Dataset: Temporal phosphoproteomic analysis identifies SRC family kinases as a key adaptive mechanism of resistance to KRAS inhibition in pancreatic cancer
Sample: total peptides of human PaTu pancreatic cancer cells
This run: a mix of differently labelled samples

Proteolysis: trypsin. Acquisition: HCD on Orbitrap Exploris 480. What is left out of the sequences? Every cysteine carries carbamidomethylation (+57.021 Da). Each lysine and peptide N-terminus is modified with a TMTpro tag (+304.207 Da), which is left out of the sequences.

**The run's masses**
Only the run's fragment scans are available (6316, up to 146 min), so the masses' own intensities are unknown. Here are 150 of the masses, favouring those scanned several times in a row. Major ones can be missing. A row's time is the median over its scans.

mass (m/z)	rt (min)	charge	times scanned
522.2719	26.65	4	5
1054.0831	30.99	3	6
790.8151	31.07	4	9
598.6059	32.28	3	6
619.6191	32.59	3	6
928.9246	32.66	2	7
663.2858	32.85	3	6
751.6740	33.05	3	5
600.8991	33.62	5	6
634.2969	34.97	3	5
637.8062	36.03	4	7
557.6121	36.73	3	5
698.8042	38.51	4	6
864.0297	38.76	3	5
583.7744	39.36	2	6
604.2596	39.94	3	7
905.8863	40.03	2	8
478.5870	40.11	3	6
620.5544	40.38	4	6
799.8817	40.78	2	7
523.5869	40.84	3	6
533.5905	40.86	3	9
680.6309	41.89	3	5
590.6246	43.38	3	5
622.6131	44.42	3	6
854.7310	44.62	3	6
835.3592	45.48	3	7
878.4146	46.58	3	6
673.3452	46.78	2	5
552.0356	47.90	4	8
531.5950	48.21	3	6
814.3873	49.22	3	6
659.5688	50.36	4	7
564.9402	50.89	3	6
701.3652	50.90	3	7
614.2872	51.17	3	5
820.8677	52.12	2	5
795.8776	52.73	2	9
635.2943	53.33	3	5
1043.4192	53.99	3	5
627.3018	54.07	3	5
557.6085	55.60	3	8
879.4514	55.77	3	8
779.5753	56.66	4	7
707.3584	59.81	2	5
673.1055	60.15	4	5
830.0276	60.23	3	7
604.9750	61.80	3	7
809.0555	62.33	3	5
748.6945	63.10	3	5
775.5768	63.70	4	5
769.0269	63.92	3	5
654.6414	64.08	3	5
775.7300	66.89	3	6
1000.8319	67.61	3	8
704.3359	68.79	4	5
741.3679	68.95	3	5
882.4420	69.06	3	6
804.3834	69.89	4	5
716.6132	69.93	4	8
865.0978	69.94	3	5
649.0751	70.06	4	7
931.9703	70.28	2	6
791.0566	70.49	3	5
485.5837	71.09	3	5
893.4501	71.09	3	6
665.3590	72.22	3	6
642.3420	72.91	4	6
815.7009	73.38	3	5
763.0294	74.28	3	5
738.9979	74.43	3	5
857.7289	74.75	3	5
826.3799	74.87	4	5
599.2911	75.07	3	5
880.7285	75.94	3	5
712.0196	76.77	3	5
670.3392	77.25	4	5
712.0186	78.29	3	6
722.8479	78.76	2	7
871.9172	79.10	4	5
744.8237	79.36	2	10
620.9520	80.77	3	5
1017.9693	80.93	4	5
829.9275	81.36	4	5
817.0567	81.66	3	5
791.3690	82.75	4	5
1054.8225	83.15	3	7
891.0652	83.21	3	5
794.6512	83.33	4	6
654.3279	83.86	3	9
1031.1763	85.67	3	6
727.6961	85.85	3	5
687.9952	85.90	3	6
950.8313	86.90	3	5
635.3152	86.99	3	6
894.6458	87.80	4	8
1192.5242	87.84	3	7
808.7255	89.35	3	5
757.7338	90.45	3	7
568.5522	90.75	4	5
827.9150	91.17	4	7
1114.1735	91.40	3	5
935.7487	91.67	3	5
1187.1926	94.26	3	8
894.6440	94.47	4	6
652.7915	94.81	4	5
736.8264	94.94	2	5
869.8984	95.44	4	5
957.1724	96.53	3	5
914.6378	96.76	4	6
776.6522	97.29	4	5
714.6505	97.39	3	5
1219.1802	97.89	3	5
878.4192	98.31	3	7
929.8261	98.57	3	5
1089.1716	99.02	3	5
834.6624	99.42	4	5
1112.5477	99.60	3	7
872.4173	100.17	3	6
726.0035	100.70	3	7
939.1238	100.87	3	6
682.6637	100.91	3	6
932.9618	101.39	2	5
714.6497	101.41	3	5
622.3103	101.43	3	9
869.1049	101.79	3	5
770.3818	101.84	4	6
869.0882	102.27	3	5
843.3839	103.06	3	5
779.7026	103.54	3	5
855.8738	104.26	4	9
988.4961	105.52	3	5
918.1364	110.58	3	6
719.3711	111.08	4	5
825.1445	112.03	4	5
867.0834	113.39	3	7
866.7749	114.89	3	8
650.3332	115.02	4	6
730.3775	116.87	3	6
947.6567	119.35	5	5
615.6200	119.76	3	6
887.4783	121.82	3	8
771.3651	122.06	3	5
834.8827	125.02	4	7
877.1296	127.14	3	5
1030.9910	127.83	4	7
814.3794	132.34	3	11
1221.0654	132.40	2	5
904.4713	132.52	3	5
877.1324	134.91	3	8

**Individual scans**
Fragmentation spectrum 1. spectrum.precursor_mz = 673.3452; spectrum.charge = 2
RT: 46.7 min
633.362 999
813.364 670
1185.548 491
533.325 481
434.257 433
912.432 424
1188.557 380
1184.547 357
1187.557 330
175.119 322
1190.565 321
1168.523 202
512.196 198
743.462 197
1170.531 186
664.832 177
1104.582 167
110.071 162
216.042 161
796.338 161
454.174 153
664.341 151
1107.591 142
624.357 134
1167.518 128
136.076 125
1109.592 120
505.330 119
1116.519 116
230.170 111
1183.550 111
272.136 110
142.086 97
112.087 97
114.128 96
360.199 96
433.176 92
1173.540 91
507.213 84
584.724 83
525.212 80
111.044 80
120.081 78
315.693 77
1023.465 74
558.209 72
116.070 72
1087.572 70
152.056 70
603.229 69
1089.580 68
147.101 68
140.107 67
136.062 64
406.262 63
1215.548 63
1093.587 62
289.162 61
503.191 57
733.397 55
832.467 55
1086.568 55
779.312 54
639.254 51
Ions assigned:
175.119  y1 +R
289.162  y2 +N
360.199  y3 +A
603.229  y4 +Y[+79.9663]
813.364  y6 +PI
912.432  y7 +V
434.257  b1 +E
533.325  b2 +V
743.462  b4 +PI
272.136  y2-NH3
796.338  y6-NH3
406.262  a1
505.330  a2
624.357  p-H3PO4 2+
664.341  p-H2O 2+
664.832  p-NH3 2+
454.174  internal PIY[+79.9663]
525.212  internal PIY[+79.9663]A
639.254  internal PIY[+79.9663]AN
112.087  R-NH3 immonium
136.076  Y immonium
216.042  Y(ph) immonium
Top candidate: EVPIY[+79.9663]ANR
Conf.: 99%
Could also be: n/a

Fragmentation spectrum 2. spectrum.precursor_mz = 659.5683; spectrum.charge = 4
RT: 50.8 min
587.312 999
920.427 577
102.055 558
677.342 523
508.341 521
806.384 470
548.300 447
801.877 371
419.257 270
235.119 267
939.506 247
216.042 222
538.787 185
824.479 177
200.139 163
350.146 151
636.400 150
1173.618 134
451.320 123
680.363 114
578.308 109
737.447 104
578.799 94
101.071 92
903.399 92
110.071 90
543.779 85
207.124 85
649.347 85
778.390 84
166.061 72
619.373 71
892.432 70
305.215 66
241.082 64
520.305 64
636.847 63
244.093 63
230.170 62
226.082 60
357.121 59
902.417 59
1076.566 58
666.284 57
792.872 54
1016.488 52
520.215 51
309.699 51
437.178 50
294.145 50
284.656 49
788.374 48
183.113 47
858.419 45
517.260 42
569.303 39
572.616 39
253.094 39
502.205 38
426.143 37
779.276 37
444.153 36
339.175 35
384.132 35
Ions assigned:
451.320  y1 +K
508.341  y2 +G
636.400  y3 +Q
737.447  y4 +T
824.479  y5 +S
939.506  y6 +D
1076.566  y7 +H
538.787  y7 2+
1173.618  y8 +P
587.312  y8 2+
636.847  y9 2+ +V
680.363  y10 2+ +S
801.877  y11 2+ +Y[+79.9663]
858.419  y12 2+ +I
572.616  y12 3+
419.257  b1 +N
548.300  b2 +E
677.342  b3 +E
806.384  b4 +E
920.427  b5 +N
619.373  y3-NH3
578.308  y8-H2O 2+
578.799  y8-NH3 2+
792.872  y11-H2O 2+
788.374  b4-H2O
902.417  b5-H2O
903.399  b5-NH3
1016.488  b6-NH3
520.305  a2
649.347  a3
778.390  a4
892.432  a5
207.124  internal PH-CO
226.082  internal EN-H2O
235.119  internal PH
244.093  internal EN
253.094  internal HD
350.146  internal PHD
357.121  internal IY[+79.9663]
426.143  internal IY[+79.9663]S-H2O
437.178  internal PHDS
444.153  internal IY[+79.9663]S
666.284  internal PHDSTQ
101.071  Q immonium
102.055  E immonium
110.071  H immonium
216.042  Y(ph) immonium
305.215  tag ion
Top candidate: NEEENIY[+79.9663]SVPHDSTQGK
Conf.: 99%
Could also be: n/a

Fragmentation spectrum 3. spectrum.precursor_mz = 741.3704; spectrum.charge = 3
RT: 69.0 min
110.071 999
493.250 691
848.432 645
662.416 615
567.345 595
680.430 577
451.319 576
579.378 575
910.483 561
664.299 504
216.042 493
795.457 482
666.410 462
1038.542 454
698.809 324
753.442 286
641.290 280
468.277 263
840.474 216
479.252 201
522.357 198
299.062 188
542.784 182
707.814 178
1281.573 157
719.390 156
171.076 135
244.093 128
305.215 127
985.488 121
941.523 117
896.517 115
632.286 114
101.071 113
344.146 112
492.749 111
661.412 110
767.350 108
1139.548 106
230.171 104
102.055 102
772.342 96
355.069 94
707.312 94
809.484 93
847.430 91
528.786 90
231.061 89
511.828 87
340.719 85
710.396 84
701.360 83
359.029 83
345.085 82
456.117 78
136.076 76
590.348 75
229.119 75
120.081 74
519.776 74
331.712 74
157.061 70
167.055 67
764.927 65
Ions assigned:
451.319  y1 +K
522.357  y2 +A
579.378  y3 +G
666.410  y4 +S
753.442  y5 +S
840.474  y6 +S
941.523  y7 +T
468.277  b1 +Y
567.345  b2 +V
680.430  b3 +L
795.457  b4 +D
910.483  b5 +D
1038.542  b6 +Q
1281.573  b7 +Y[+79.9663]
662.416  b3-H2O
229.119  internal LD
231.061  internal DD
244.093  internal DQ
344.146  internal LDD
345.085  internal Y[+79.9663]T
101.071  Q immonium
136.076  Y immonium
216.042  Y(ph) immonium
305.215  tag ion
Top candidate: YVLDDQY[+79.9663]TSSSGAK
Conf.: 99%
Could also be: n/a

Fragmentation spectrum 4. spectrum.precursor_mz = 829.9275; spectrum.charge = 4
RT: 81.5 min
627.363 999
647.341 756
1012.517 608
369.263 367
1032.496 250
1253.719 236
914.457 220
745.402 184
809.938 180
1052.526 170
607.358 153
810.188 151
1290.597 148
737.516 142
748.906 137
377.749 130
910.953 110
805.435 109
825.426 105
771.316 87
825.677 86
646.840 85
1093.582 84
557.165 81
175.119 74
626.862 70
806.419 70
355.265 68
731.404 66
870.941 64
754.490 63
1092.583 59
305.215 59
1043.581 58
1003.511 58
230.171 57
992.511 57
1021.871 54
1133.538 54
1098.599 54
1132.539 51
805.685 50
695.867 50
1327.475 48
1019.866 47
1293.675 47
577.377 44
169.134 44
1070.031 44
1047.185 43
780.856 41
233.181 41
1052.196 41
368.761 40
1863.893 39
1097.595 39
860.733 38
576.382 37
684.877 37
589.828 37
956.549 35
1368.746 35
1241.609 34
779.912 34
Ions assigned:
175.119  y1 +R
754.490  y3 +FK
377.749  y3 2+
956.549  y5 +SD
1043.581  y6 +S
1253.719  y8 +PL
627.363  y8 2+
1368.746  y9 +D
684.877  y9 2+
748.906  y10 2+ +Q
806.419  y11 2+ +D
870.941  y12 2+ +E
914.457  y13 2+ +S
1012.517  y15 2+ +PV
1070.031  y16 2+ +D
1290.597  y19 2+ +PTY[+79.9663]
860.733  y19 3+
737.516  b1 +K
369.263  b1 2+
589.828  b4 2+ +PTY[+79.9663]
1293.675  b5 +D
647.341  b5 2+
695.867  b6 2+ +P
745.402  b7 2+ +V
910.953  b10 2+ +SED
1032.496  b12 2+ +QD
1003.511  y15-H2O 2+
779.912  b8-H2O 2+
805.435  p-H3PO4 4+
825.426  p-H2O 4+
825.677  p-NH3 4+
557.165  internal PTY[+79.9663]D
305.215  tag ion
805.685  p-H3PO4 4+ 13C
Top candidate: KPTY[+79.9663]DPVSEDQDPLSSDFKR
Conf.: 99%
Could also be: n/a

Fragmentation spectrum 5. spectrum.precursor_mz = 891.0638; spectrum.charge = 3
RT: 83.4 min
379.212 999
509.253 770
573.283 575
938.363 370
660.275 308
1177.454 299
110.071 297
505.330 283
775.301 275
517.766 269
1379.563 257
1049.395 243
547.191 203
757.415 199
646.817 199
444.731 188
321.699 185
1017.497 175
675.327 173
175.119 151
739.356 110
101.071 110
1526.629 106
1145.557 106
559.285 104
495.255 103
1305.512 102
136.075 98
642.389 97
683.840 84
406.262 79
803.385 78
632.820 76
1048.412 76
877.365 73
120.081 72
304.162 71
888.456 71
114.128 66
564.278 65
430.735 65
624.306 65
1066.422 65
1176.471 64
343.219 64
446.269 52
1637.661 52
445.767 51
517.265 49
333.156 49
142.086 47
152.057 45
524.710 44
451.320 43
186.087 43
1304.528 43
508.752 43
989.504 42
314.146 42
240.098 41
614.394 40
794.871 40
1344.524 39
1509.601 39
Ions assigned:
175.119  y1 +R
304.162  y2 +E
547.191  y3 +Y[+79.9663]
660.275  y4 +I
775.301  y5 +D
938.363  y6 +Y
1066.422  y7 +Q
1379.563  y10 +GQQ
1526.629  y11 +F
406.262  b1 +T
505.330  b2 +V
642.389  b3 +H
321.699  b3 2+
757.415  b4 +D
379.212  b4 2+
888.456  b5 +M
444.731  b5 2+
1017.497  b6 +E
509.253  b6 2+
1145.557  b7 +Q
573.283  b7 2+
646.817  b8 2+ +F
675.327  b9 2+ +G
739.356  b10 2+ +Q
803.385  b11 2+ +Q
1048.412  y7-H2O
1049.395  y7-NH3
524.710  y7-H2O 2+
1176.471  y8-H2O
1177.454  y8-NH3
1304.528  y9-H2O
1305.512  y9-NH3
1509.601  y11-NH3
1637.661  y12-NH3
564.278  b7-H2O 2+
794.871  b11-NH3 2+
614.394  a3
989.504  a6
186.087  internal GQ
314.146  internal GQQ
333.156  internal QFG
101.071  Q immonium
110.071  H immonium
120.081  F immonium
136.075  Y immonium
Top candidate: TVHDMEQFGQQQYDIY[+79.9663]ER
Conf.: 99%
Could also be: n/a

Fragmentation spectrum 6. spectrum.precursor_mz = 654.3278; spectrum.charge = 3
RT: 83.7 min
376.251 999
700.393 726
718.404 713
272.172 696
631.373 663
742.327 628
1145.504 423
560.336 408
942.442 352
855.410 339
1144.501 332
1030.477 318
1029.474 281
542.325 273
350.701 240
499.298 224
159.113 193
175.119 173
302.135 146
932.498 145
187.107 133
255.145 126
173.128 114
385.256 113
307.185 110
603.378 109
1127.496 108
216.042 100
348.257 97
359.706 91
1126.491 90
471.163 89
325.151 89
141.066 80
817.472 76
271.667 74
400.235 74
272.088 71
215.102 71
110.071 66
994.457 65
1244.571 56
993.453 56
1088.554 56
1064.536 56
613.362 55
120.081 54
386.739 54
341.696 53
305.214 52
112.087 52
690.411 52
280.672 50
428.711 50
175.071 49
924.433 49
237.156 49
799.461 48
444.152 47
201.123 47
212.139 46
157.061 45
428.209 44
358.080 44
Ions assigned:
175.119  y1 +R
272.172  y2 +P
385.256  y3 +L
499.298  y4 +N
742.327  y5 +Y[+79.9663]
855.410  y6 +L
428.209  y6 2+
942.442  y7 +S
1029.474  y8 +S
1144.501  y9 +D
376.251  b1 +A
560.336  b3 +PS
631.373  b4 +A
718.404  b5 +S
817.472  b6 +V
932.498  b7 +D
255.145  y2-NH3
924.433  y7-H2O
1126.491  y9-H2O
542.325  b3-H2O
613.362  b4-H2O
700.393  b5-H2O
799.461  b6-H2O
1088.554  b9-H2O
348.257  a1
603.378  a4
690.411  a5
157.061  internal SS-H2O
159.113  internal SV-CO
173.128  internal SL-CO
175.071  internal SS
187.107  internal SV
201.123  internal SL
215.102  internal VD
302.135  internal SVD
358.080  internal Y[+79.9663]N
444.152  internal SLY[+79.9663]
471.163  internal LY[+79.9663]N
112.087  R-NH3 immonium
216.042  Y(ph) immonium
305.214  tag ion
1030.477  y8 13C
1127.496  y9-H2O 13C
1145.504  y9 13C
Top candidate: APSASVDSSLY[+79.9663]NLPR
Conf.: 99%
Could also be: n/a

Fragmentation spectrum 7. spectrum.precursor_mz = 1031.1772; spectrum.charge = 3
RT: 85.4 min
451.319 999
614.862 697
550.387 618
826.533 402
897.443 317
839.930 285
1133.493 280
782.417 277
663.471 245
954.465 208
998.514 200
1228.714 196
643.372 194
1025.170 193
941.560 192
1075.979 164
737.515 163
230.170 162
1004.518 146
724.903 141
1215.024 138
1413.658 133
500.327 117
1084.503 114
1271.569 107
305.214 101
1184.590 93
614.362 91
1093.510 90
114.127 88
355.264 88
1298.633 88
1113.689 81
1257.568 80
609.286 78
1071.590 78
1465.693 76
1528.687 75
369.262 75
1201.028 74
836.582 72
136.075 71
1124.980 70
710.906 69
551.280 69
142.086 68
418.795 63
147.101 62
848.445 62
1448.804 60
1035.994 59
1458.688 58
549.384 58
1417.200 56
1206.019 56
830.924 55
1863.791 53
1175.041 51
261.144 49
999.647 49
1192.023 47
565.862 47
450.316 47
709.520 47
Ions assigned:
451.319  y1 +K
550.387  y2 +V
663.471  y3 +I
826.533  y4 +Y
941.560  y5 +D
1184.590  y6 +Y[+79.9663]
1298.633  y7 +N
1413.658  y8 +D
1528.687  y9 +D
1863.791  y12 +GYD
737.515  b1 +K
369.262  b1 2+
836.582  b2 +V
418.795  b2 2+
999.647  b3 +Y
500.327  b3 2+
1113.689  b4 +N
1228.714  b5 +D
614.862  b5 2+
643.372  b6 2+ +G
1448.804  b7 +Y
724.903  b7 2+
782.417  b8 2+ +D
839.930  b9 2+ +D
897.443  b10 2+ +D
954.465  b11 2+ +N
1075.979  b12 2+ +Y[+79.9663]
1133.493  b13 2+ +D
1215.024  b14 2+ +Y
1271.569  b15 2+ +I
830.924  b9-H2O 2+
1124.980  b13-NH3 2+
1206.019  b14-H2O 2+
709.520  a1
998.514  p-H3PO4 3+
1025.170  p-H2O 3+
136.075  Y immonium
305.214  tag ion
Top candidate: KVYNDGYDDDNY[+79.9663]DYIVK
Conf.: 99%
Could also be: n/a

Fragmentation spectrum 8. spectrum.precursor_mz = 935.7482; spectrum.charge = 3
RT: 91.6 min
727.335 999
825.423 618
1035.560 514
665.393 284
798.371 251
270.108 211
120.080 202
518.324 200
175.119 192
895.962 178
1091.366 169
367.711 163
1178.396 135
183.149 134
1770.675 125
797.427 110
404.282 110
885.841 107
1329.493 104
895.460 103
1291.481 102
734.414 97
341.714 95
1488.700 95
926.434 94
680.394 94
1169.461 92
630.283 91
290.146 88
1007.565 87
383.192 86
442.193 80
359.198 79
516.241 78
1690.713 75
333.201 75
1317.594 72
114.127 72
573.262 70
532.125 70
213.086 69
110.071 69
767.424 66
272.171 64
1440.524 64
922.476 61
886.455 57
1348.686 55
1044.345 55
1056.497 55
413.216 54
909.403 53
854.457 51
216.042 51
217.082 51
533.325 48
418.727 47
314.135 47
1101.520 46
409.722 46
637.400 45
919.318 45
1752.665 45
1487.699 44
Ions assigned:
175.119  y1 +R
290.146  y2 +D
516.241  y4 +PE
573.262  y5 +G
630.283  y6 +G
727.335  y7 +P
798.371  y8 +A
926.434  y9 +Q
1169.461  y10 +Y[+79.9663]
1329.493  y11 +C
1770.675  y15
885.841  y15 2+
404.282  b1 +V
518.324  b2 +N
665.393  b3 +F
825.423  b4 +C
922.476  b5 +P
1035.560  b6 +L
1348.686  b9 +PSE
909.403  y9-NH3
1440.524  y12-NH3
1752.665  y15-H2O
637.400  a3
797.427  a4
1007.565  a6
217.082  internal SE
314.135  internal PSE
442.193  internal PSEQ
532.125  internal QCY[+79.9663]
120.080  F immonium
216.042  Y(ph) immonium
Top candidate: VNFCPLPSEQCY[+79.9663]QAPGGPEDR
Conf.: 99%
Could also be: n/a

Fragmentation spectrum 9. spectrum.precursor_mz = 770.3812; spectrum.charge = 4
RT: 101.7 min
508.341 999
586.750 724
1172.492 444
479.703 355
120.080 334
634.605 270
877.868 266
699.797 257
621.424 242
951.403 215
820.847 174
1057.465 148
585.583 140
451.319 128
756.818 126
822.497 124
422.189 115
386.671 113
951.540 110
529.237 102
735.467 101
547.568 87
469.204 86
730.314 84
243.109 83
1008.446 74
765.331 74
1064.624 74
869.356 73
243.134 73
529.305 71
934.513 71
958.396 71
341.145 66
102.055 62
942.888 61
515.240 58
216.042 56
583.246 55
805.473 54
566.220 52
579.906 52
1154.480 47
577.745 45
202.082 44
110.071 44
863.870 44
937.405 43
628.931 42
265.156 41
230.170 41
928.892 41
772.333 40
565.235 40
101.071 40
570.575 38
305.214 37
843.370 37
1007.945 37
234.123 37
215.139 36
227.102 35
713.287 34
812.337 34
Ions assigned:
451.319  y1 +K
508.341  y2 +G
621.424  y3 +L
735.467  y4 +N
822.497  y5 +S
951.540  y6 +E
1064.624  y7 +L
529.305  b2 +SH
265.156  b2 2+
772.333  b3 +Y[+79.9663]
386.671  b3 2+
843.370  b4 +A
422.189  b4 2+
958.396  b5 +D
479.703  b5 2+
1057.465  b6 +V
529.237  b6 2+
1172.492  b7 +D
586.750  b7 2+
699.797  b9 2+ +PE
756.818  b10 2+ +N
820.847  b11 2+ +Q
877.868  b12 2+ +N
951.403  b13 2+ +F
1007.945  b14 2+ +L
805.473  y5-NH3
934.513  y6-NH3
1154.480  b7-H2O
577.745  b7-H2O 2+
812.337  b11-NH3 2+
869.356  b12-NH3 2+
942.888  b13-NH3 2+
202.082  internal SN
215.139  internal LE-CO
227.102  internal PE
243.109  internal NQ
243.134  internal LE
341.145  internal PEN
469.204  internal PENQ
583.246  internal PENQN
730.314  internal PENQNF
101.071  Q immonium
102.055  E immonium
110.071  H immonium
120.080  F immonium
216.042  Y(ph) immonium
305.214  tag ion
1008.446  b14 2+ 13C
Top candidate: SHY[+79.9663]ADVDPENQNFLLESNLGK
Conf.: 99%
Could also be: n/a

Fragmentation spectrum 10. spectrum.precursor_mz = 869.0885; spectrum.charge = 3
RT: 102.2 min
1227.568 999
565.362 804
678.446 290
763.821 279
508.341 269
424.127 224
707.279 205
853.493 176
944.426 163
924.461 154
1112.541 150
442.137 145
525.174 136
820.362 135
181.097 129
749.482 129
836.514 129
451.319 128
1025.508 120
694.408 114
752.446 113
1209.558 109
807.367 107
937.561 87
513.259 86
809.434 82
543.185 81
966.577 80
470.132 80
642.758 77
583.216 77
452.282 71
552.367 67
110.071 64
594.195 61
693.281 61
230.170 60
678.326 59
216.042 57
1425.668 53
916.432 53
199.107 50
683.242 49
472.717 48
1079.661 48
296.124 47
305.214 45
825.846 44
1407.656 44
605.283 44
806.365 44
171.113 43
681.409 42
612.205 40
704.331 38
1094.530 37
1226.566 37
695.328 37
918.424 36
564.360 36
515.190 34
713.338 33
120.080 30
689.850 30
Ions assigned:
451.319  y1 +K
508.341  y2 +G
678.446  y4 +LG
749.482  y5 +A
836.514  y6 +S
937.561  y7 +T
689.850  y10 2+ +PTY[+79.9663]
452.282  b1 +F
565.362  b2 +L
694.408  b3 +E
809.434  b4 +D
924.461  b5 +D
1025.508  b6 +T
1112.541  b7 +S
1227.568  b8 +D
1425.668  b10 +PT
1094.530  b7-H2O
1209.558  b8-H2O
1407.656  b10-H2O
171.113  internal LG
181.097  internal PT-H2O
199.107  internal PT
424.127  internal PTY[+79.9663]-H2O
442.137  internal PTY[+79.9663]
543.185  internal PTY[+79.9663]T
120.080  F immonium
216.042  Y(ph) immonium
305.214  tag ion
Top candidate: FLEDDTSDPTY[+79.9663]TSALGGK
Conf.: 95%
Could also be: n/a

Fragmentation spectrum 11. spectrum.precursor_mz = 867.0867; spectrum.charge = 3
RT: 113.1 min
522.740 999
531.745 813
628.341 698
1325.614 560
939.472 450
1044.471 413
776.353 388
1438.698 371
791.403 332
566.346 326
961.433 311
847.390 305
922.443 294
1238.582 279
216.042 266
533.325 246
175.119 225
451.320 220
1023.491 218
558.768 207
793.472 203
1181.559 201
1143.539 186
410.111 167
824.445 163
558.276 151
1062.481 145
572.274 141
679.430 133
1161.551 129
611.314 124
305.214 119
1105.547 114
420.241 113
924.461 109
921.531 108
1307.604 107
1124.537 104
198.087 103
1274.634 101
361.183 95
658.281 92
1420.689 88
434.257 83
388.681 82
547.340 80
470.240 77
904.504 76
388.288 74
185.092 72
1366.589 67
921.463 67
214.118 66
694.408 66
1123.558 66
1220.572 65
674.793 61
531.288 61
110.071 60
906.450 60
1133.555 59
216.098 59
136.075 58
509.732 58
Ions assigned:
175.119  y1 +R
361.183  y3 +AD
531.288  y5 +GI
628.341  y6 +P
791.403  y7 +Y
922.443  y8 +M
1023.491  y9 +T
1124.537  y10 +T
1181.559  y11 +G
1238.582  y12 +G
1325.614  y13 +S
1438.698  y14 +L
420.241  b1 +D
533.325  b2 +L
776.353  b3 +Y[+79.9663]
847.390  b4 +A
961.433  b5 +N
1062.481  b6 +T
1161.551  b7 +V
1274.634  b8 +L
611.314  y6-NH3
1220.572  y12-H2O
1307.604  y13-H2O
1420.689  y14-H2O
1044.471  b6-H2O
1143.539  b7-H2O
1133.555  a7
198.087  internal NT-H2O
216.098  internal NT
136.075  Y immonium
216.042  Y(ph) immonium
305.214  tag ion
Top candidate: DLY[+79.9663]ANTVLSGGTTMYPGIADR
Conf.: 99%
Could also be: n/a

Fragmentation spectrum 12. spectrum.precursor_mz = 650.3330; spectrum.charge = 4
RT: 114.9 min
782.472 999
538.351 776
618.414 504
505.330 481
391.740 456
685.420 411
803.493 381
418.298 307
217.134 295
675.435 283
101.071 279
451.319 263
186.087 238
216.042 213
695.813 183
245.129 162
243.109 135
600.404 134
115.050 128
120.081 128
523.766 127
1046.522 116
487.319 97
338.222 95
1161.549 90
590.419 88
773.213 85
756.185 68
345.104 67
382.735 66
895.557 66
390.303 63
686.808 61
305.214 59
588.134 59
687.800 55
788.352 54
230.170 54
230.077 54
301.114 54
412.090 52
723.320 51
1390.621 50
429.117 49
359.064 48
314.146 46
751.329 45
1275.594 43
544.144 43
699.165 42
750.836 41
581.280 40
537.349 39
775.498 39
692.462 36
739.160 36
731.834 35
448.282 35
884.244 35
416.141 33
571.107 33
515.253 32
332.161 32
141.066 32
Ions assigned:
451.319  y1 +K
538.351  y2 +S
685.420  y3 +F
782.472  y4 +P
391.740  y4 2+
895.557  y5 +L
448.282  y5 2+
418.298  b1 +L
505.330  b2 +S
618.414  b3 +L
675.435  b4 +G
803.493  b5 +Q
1046.522  b6 +Y[+79.9663]
1161.549  b7 +D
1275.594  b8 +N
1390.621  b9 +D
382.735  y4-H2O 2+
487.319  b2-H2O
600.404  b3-H2O
390.303  a1
590.419  a3
775.498  a5
115.050  internal GG
186.087  internal GQ
217.134  internal PF-CO
230.077  internal DN
243.109  internal GGQ
245.129  internal PF
301.114  internal NDA
314.146  internal AGGQ
332.161  internal PFS
345.104  internal DND
359.064  internal Y[+79.9663]D
416.141  internal DNDA
429.117  internal GQY[+79.9663]
544.144  internal GQY[+79.9663]D
588.134  internal Y[+79.9663]DND
101.071  Q immonium
120.081  F immonium
216.042  Y(ph) immonium
305.214  tag ion
Top candidate: LSLGQY[+79.9663]DNDAGGQLPFSK
Conf.: 99%
Could also be: n/a

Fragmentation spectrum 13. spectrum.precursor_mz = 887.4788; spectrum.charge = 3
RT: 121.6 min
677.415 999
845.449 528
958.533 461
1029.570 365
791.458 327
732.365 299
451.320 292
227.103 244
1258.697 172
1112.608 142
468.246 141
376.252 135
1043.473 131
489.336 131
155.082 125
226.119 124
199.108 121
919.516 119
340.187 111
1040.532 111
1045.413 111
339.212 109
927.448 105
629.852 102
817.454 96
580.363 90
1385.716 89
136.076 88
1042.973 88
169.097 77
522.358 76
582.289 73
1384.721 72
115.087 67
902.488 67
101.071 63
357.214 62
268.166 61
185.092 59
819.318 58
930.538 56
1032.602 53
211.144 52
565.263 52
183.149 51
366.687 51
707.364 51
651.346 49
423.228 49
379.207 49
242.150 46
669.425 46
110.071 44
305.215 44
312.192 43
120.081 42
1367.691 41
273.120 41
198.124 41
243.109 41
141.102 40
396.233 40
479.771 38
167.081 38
Ions assigned:
451.320  y1 +K
580.363  y2 +E
677.415  y3 +P
339.212  y3 2+
791.458  y4 +N
396.233  y4 2+
919.516  y5 +Q
1032.602  y6 +L
1258.697  y8 +PE
629.852  y8 2+
376.252  b1 +A
489.336  b2 +L
732.365  b3 +Y[+79.9663]
845.449  b4 +L
958.533  b5 +I
1029.570  b6 +A
902.488  y5-NH3
1112.608  b7-H2O
1384.721  b10-H2O
1385.716  b10-NH3
817.454  a4
930.538  a5
199.108  internal TP
227.103  internal PE
242.150  internal LQ
243.109  internal QN
273.120  internal TNG
340.187  internal PEL
468.246  internal PELQ
582.289  internal PELQN
101.071  Q immonium
136.076  Y immonium
305.215  tag ion
Top candidate: ALY[+79.9663]LIATNGTPELQNPEK
Conf.: 99%
Could also be: n/a

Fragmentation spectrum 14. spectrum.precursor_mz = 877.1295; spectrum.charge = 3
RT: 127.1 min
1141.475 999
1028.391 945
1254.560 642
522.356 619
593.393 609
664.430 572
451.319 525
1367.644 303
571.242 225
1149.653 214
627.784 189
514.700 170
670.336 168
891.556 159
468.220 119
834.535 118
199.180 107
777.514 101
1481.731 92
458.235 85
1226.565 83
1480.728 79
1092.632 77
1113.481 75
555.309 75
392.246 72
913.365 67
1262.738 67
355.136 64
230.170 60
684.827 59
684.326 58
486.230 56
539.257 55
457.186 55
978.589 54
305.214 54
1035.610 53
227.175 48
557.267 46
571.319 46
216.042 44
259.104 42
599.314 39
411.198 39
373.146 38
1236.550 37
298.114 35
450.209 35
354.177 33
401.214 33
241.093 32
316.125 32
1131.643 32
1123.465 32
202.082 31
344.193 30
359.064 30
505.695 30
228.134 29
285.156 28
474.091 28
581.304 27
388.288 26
Ions assigned:
451.319  y1 +K
522.356  y2 +A
593.393  y3 +A
664.430  y4 +A
777.514  y5 +L
834.535  y6 +G
891.556  y7 +G
978.589  y8 +S
1035.610  y9 +G
1092.632  y10 +G
1149.653  y11 +G
1262.738  y12 +I
392.246  b1 +S
555.309  b2 +Y
670.336  b3 +D
913.365  b4 +Y[+79.9663]
1028.391  b5 +D
1141.475  b6 +L
1254.560  b7 +I
1367.644  b8 +I
1480.728  b9 +I
1131.643  y11-H2O
1123.465  b6-H2O
1236.550  b7-H2O
1113.481  a6
1226.565  a7
199.180  internal LI-CO
202.082  internal GGS
227.175  internal LI
228.134  internal IGG
259.104  internal GGGS
285.156  internal IGGG
359.064  internal DY[+79.9663]
474.091  internal DY[+79.9663]D
216.042  Y(ph) immonium
305.214  tag ion
1481.731  b9 13C
Top candidate: SYDY[+79.9663]DLIIIGGGSGGLAAAK
Conf.: 99%
Could also be: n/a

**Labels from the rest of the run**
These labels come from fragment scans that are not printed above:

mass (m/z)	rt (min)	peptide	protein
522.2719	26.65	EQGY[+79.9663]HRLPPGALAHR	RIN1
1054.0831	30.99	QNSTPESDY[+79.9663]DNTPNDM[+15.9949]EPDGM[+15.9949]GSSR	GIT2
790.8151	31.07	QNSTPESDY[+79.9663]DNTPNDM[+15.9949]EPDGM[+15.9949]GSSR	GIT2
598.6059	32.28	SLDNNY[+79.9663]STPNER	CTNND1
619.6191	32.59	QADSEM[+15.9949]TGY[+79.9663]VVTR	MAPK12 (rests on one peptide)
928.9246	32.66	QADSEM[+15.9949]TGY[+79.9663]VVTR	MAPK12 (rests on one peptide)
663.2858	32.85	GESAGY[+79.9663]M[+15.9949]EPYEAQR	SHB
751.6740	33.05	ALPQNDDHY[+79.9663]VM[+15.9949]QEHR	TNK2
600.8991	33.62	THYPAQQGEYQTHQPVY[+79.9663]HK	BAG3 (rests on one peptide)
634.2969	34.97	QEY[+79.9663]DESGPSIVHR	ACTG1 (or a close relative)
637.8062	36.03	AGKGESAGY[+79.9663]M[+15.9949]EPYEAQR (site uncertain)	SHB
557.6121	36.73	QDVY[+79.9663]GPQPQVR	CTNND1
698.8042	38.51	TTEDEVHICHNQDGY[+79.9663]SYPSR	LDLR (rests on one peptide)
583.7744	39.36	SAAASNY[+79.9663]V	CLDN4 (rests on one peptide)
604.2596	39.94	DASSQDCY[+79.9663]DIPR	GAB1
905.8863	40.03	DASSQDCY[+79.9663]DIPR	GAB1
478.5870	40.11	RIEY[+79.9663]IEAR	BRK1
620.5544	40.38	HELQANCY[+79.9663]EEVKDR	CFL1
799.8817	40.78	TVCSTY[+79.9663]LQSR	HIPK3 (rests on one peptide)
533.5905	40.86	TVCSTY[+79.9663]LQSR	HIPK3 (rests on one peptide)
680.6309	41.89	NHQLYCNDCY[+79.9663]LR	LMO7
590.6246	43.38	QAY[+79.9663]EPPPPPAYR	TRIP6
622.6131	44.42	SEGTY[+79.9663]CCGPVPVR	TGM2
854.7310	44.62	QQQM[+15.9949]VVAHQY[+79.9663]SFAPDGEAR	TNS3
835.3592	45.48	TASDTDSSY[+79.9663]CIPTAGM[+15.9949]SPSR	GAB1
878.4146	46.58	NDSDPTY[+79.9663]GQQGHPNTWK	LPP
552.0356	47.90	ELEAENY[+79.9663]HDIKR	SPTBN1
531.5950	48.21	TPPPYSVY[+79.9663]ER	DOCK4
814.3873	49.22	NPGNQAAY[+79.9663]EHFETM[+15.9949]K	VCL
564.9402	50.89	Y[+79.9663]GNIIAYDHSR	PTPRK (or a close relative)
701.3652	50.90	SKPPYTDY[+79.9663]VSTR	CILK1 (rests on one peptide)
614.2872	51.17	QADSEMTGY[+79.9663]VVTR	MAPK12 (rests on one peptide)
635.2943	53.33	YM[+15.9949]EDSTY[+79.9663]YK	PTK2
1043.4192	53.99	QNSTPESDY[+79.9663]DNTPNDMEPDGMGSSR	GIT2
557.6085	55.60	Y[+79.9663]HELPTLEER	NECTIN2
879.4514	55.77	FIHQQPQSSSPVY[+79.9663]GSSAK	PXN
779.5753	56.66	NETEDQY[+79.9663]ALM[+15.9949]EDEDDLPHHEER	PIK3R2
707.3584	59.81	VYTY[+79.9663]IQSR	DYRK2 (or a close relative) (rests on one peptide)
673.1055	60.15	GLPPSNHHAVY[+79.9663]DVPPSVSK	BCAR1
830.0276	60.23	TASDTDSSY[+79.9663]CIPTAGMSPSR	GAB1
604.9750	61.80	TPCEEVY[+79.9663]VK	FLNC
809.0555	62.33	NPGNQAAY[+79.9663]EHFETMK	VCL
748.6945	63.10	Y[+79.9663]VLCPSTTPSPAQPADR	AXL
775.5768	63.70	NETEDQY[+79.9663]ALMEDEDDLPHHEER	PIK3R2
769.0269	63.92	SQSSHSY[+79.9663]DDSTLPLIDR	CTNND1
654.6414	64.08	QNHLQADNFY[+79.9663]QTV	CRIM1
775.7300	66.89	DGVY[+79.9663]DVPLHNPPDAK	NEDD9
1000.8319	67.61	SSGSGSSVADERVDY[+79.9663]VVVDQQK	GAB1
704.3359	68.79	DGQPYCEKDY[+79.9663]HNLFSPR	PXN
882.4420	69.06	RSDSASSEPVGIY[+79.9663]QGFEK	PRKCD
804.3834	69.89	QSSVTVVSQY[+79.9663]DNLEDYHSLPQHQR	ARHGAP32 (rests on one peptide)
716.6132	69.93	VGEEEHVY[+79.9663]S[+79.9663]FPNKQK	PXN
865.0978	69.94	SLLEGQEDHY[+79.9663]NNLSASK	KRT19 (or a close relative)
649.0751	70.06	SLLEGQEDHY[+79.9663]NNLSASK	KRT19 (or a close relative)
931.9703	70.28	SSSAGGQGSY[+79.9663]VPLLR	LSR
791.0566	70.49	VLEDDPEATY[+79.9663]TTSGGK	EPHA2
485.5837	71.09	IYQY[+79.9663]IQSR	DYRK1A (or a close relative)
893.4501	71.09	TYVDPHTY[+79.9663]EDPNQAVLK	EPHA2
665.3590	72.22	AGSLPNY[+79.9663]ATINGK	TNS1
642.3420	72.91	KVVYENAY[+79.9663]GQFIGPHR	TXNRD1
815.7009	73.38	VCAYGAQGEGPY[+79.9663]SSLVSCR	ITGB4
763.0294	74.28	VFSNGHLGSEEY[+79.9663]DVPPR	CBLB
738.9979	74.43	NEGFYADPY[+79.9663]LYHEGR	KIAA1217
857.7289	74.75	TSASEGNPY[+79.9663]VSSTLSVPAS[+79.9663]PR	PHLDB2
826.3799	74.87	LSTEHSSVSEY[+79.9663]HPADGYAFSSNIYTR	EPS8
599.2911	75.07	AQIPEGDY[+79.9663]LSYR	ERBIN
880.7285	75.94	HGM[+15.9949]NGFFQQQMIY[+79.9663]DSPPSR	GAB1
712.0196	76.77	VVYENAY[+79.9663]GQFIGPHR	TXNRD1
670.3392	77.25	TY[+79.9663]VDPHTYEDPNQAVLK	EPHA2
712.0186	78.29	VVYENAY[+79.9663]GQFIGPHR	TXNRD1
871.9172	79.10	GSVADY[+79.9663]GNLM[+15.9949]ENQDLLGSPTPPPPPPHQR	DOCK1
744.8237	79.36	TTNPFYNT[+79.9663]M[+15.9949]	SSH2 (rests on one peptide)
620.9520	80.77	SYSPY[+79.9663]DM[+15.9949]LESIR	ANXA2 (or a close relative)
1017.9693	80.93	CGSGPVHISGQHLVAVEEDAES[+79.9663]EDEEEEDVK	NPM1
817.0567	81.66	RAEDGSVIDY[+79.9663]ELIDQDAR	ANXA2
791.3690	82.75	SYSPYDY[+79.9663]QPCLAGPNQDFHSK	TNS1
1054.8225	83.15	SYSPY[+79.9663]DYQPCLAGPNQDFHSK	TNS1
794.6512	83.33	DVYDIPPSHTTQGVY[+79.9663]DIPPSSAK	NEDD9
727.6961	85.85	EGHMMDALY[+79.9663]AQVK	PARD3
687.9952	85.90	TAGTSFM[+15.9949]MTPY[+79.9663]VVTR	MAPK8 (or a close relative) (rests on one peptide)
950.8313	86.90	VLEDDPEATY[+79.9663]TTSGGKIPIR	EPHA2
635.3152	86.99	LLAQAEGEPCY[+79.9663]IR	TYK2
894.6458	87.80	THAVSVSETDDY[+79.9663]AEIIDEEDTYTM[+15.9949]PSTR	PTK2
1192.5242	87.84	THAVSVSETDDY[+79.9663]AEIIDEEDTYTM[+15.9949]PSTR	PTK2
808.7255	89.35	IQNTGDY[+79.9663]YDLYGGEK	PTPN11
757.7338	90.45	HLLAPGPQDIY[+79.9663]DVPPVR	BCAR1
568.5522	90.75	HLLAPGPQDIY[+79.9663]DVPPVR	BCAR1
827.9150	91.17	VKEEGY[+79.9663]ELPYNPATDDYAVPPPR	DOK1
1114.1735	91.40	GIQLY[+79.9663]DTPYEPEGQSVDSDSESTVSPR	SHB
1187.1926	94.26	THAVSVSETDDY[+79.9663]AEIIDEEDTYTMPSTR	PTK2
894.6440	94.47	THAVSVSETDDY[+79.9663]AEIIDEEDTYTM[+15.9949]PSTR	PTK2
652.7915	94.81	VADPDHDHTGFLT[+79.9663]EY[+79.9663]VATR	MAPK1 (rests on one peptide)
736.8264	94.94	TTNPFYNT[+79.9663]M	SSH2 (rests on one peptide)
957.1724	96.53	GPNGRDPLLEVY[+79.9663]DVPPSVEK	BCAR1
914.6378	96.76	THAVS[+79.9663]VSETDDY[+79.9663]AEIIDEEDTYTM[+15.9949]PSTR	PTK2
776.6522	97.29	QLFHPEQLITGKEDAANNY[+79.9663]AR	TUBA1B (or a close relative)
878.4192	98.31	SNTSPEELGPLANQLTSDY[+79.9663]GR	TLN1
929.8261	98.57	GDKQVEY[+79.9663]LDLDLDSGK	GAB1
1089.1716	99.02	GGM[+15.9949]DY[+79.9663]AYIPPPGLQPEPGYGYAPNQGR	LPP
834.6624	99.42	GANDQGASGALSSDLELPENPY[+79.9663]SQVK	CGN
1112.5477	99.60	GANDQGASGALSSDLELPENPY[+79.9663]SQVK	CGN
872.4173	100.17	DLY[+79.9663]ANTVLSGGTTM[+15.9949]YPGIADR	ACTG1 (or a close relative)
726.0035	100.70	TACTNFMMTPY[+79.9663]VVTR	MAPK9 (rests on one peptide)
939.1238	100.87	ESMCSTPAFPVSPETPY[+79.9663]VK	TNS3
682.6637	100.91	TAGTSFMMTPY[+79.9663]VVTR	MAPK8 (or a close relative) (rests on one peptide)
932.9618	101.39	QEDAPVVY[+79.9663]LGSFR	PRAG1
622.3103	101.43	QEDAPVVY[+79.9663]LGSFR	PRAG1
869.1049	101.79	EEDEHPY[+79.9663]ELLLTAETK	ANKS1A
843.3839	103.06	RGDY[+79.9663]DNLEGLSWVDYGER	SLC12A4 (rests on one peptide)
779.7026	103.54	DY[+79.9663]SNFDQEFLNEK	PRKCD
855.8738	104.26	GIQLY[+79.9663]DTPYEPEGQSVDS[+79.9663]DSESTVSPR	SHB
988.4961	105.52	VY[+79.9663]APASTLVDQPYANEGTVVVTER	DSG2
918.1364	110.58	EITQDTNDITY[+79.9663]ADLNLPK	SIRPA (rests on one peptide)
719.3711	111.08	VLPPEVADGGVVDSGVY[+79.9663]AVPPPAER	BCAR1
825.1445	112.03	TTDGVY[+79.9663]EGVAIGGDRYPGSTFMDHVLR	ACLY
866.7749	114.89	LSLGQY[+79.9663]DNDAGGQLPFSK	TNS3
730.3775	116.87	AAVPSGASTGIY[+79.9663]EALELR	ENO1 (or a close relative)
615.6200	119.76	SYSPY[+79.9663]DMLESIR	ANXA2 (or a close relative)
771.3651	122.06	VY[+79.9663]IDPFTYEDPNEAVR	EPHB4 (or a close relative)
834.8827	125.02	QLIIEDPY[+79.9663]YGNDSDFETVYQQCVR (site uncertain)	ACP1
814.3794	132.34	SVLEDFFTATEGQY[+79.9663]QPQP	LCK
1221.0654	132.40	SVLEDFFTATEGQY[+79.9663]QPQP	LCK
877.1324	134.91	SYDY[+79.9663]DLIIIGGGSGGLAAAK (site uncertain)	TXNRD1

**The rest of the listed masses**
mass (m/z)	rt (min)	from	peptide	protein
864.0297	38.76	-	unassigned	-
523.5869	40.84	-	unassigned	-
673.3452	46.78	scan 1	EVPIY[+79.9663]ANR	ADAM9
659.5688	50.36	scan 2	NEEENIY[+79.9663]SVPHDSTQGK	ARHGAP35
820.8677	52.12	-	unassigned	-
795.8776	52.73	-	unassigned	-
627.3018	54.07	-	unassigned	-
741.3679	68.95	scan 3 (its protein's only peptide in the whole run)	YVLDDQY[+79.9663]TSSSGAK	TEC (rests on one peptide)
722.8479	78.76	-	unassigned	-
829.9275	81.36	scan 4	KPTY[+79.9663]DPVSEDQDPLSSDFKR	TNK2
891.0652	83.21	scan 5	TVHDMEQFGQQQYDIY[+79.9663]ER	PKP4
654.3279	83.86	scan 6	APSASVDSSLY[+79.9663]NLPR	GAB1
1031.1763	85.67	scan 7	KVYNDGYDDDNY[+79.9663]DYIVK	DYRK1A
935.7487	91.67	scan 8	VNFCPLPSEQCY[+79.9663]QAPGGPEDR	TRIP6
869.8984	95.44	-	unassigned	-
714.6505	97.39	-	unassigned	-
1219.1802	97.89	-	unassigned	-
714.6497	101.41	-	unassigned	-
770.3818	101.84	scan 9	SHY[+79.9663]ADVDPENQNFLLESNLGK	SLC38A2
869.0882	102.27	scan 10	FLEDDTSDPTY[+79.9663]TSALGGK	EPHB2
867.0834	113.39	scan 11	DLY[+79.9663]ANTVLSGGTTMYPGIADR	ACTG1 (or a close relative)
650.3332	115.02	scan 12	LSLGQY[+79.9663]DNDAGGQLPFSK	TNS3
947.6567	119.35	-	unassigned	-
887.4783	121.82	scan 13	ALY[+79.9663]LIATNGTPELQNPEK	PAK2 (or a close relative)
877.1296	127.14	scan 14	SYDY[+79.9663]DLIIIGGGSGGLAAAK	TXNRD1
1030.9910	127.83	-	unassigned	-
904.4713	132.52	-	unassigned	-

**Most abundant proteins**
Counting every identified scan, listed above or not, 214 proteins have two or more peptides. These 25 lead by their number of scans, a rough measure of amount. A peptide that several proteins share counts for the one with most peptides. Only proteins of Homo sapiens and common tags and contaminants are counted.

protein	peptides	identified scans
Cyclin-dependent kinase 1 (CDK1, P06493)	2	152
Focal adhesion kinase 1 (PTK2, Q05397)	8	140
GRB2-associated-binding protein 1 (GAB1, Q13480)	12	114
Tensin-3 (TNS3, Q68CZ2)	8	108
Catenin delta-1 (CTNND1, O60716)	13	106
Serine/threonine-protein kinase PRP4 homolog (PRP4K, Q13523)	4	105
Breast cancer anti-estrogen resistance protein 1 (BCAR1, P56945)	13	103
Paxillin (PXN, P49023)	5	103
SH2 domain-containing adapter protein B (SHB, Q15464)	11	95
Enhancer of filamentation 1 (NEDD9, Q14511)	16	94
Glycogen synthase kinase-3 beta (GSK3B, P49841) (or a close relative)	2	85
Lipoma-preferred partner (LPP, Q93052)	6	68
Annexin A2 (ANXA2, P07355)	10	66
Tight junction protein 1 (TJP1, Q07157)	16	65
Actin, cytoplasmic 2 (ACTG1, P63261) (or a close relative)	9	65
Partitioning defective 3 homolog (PARD3, Q8TEW0)	10	58
Talin-1 (TLN1, Q9Y490)	8	56
Activated CDC42 kinase 1 (TNK2, Q07912)	6	55
Breast cancer anti-estrogen resistance protein 3 (BCAR3, O75815)	7	51
Tyrosine-protein phosphatase non-receptor type 11 (PTPN11, Q06124)	5	50
Retinoic acid-induced protein 3 (GPRC5A, Q8NFJ5)	3	49
Tyrosine-protein kinase Lyn (LYN, P07948)	6	48
Ephrin type-A receptor 2 (EPHA2, P29317)	8	47
Tensin-1 (TNS1, Q9HBL0)	7	45
ARF GTPase-activating protein GIT2 (GIT2, Q14161)	4	43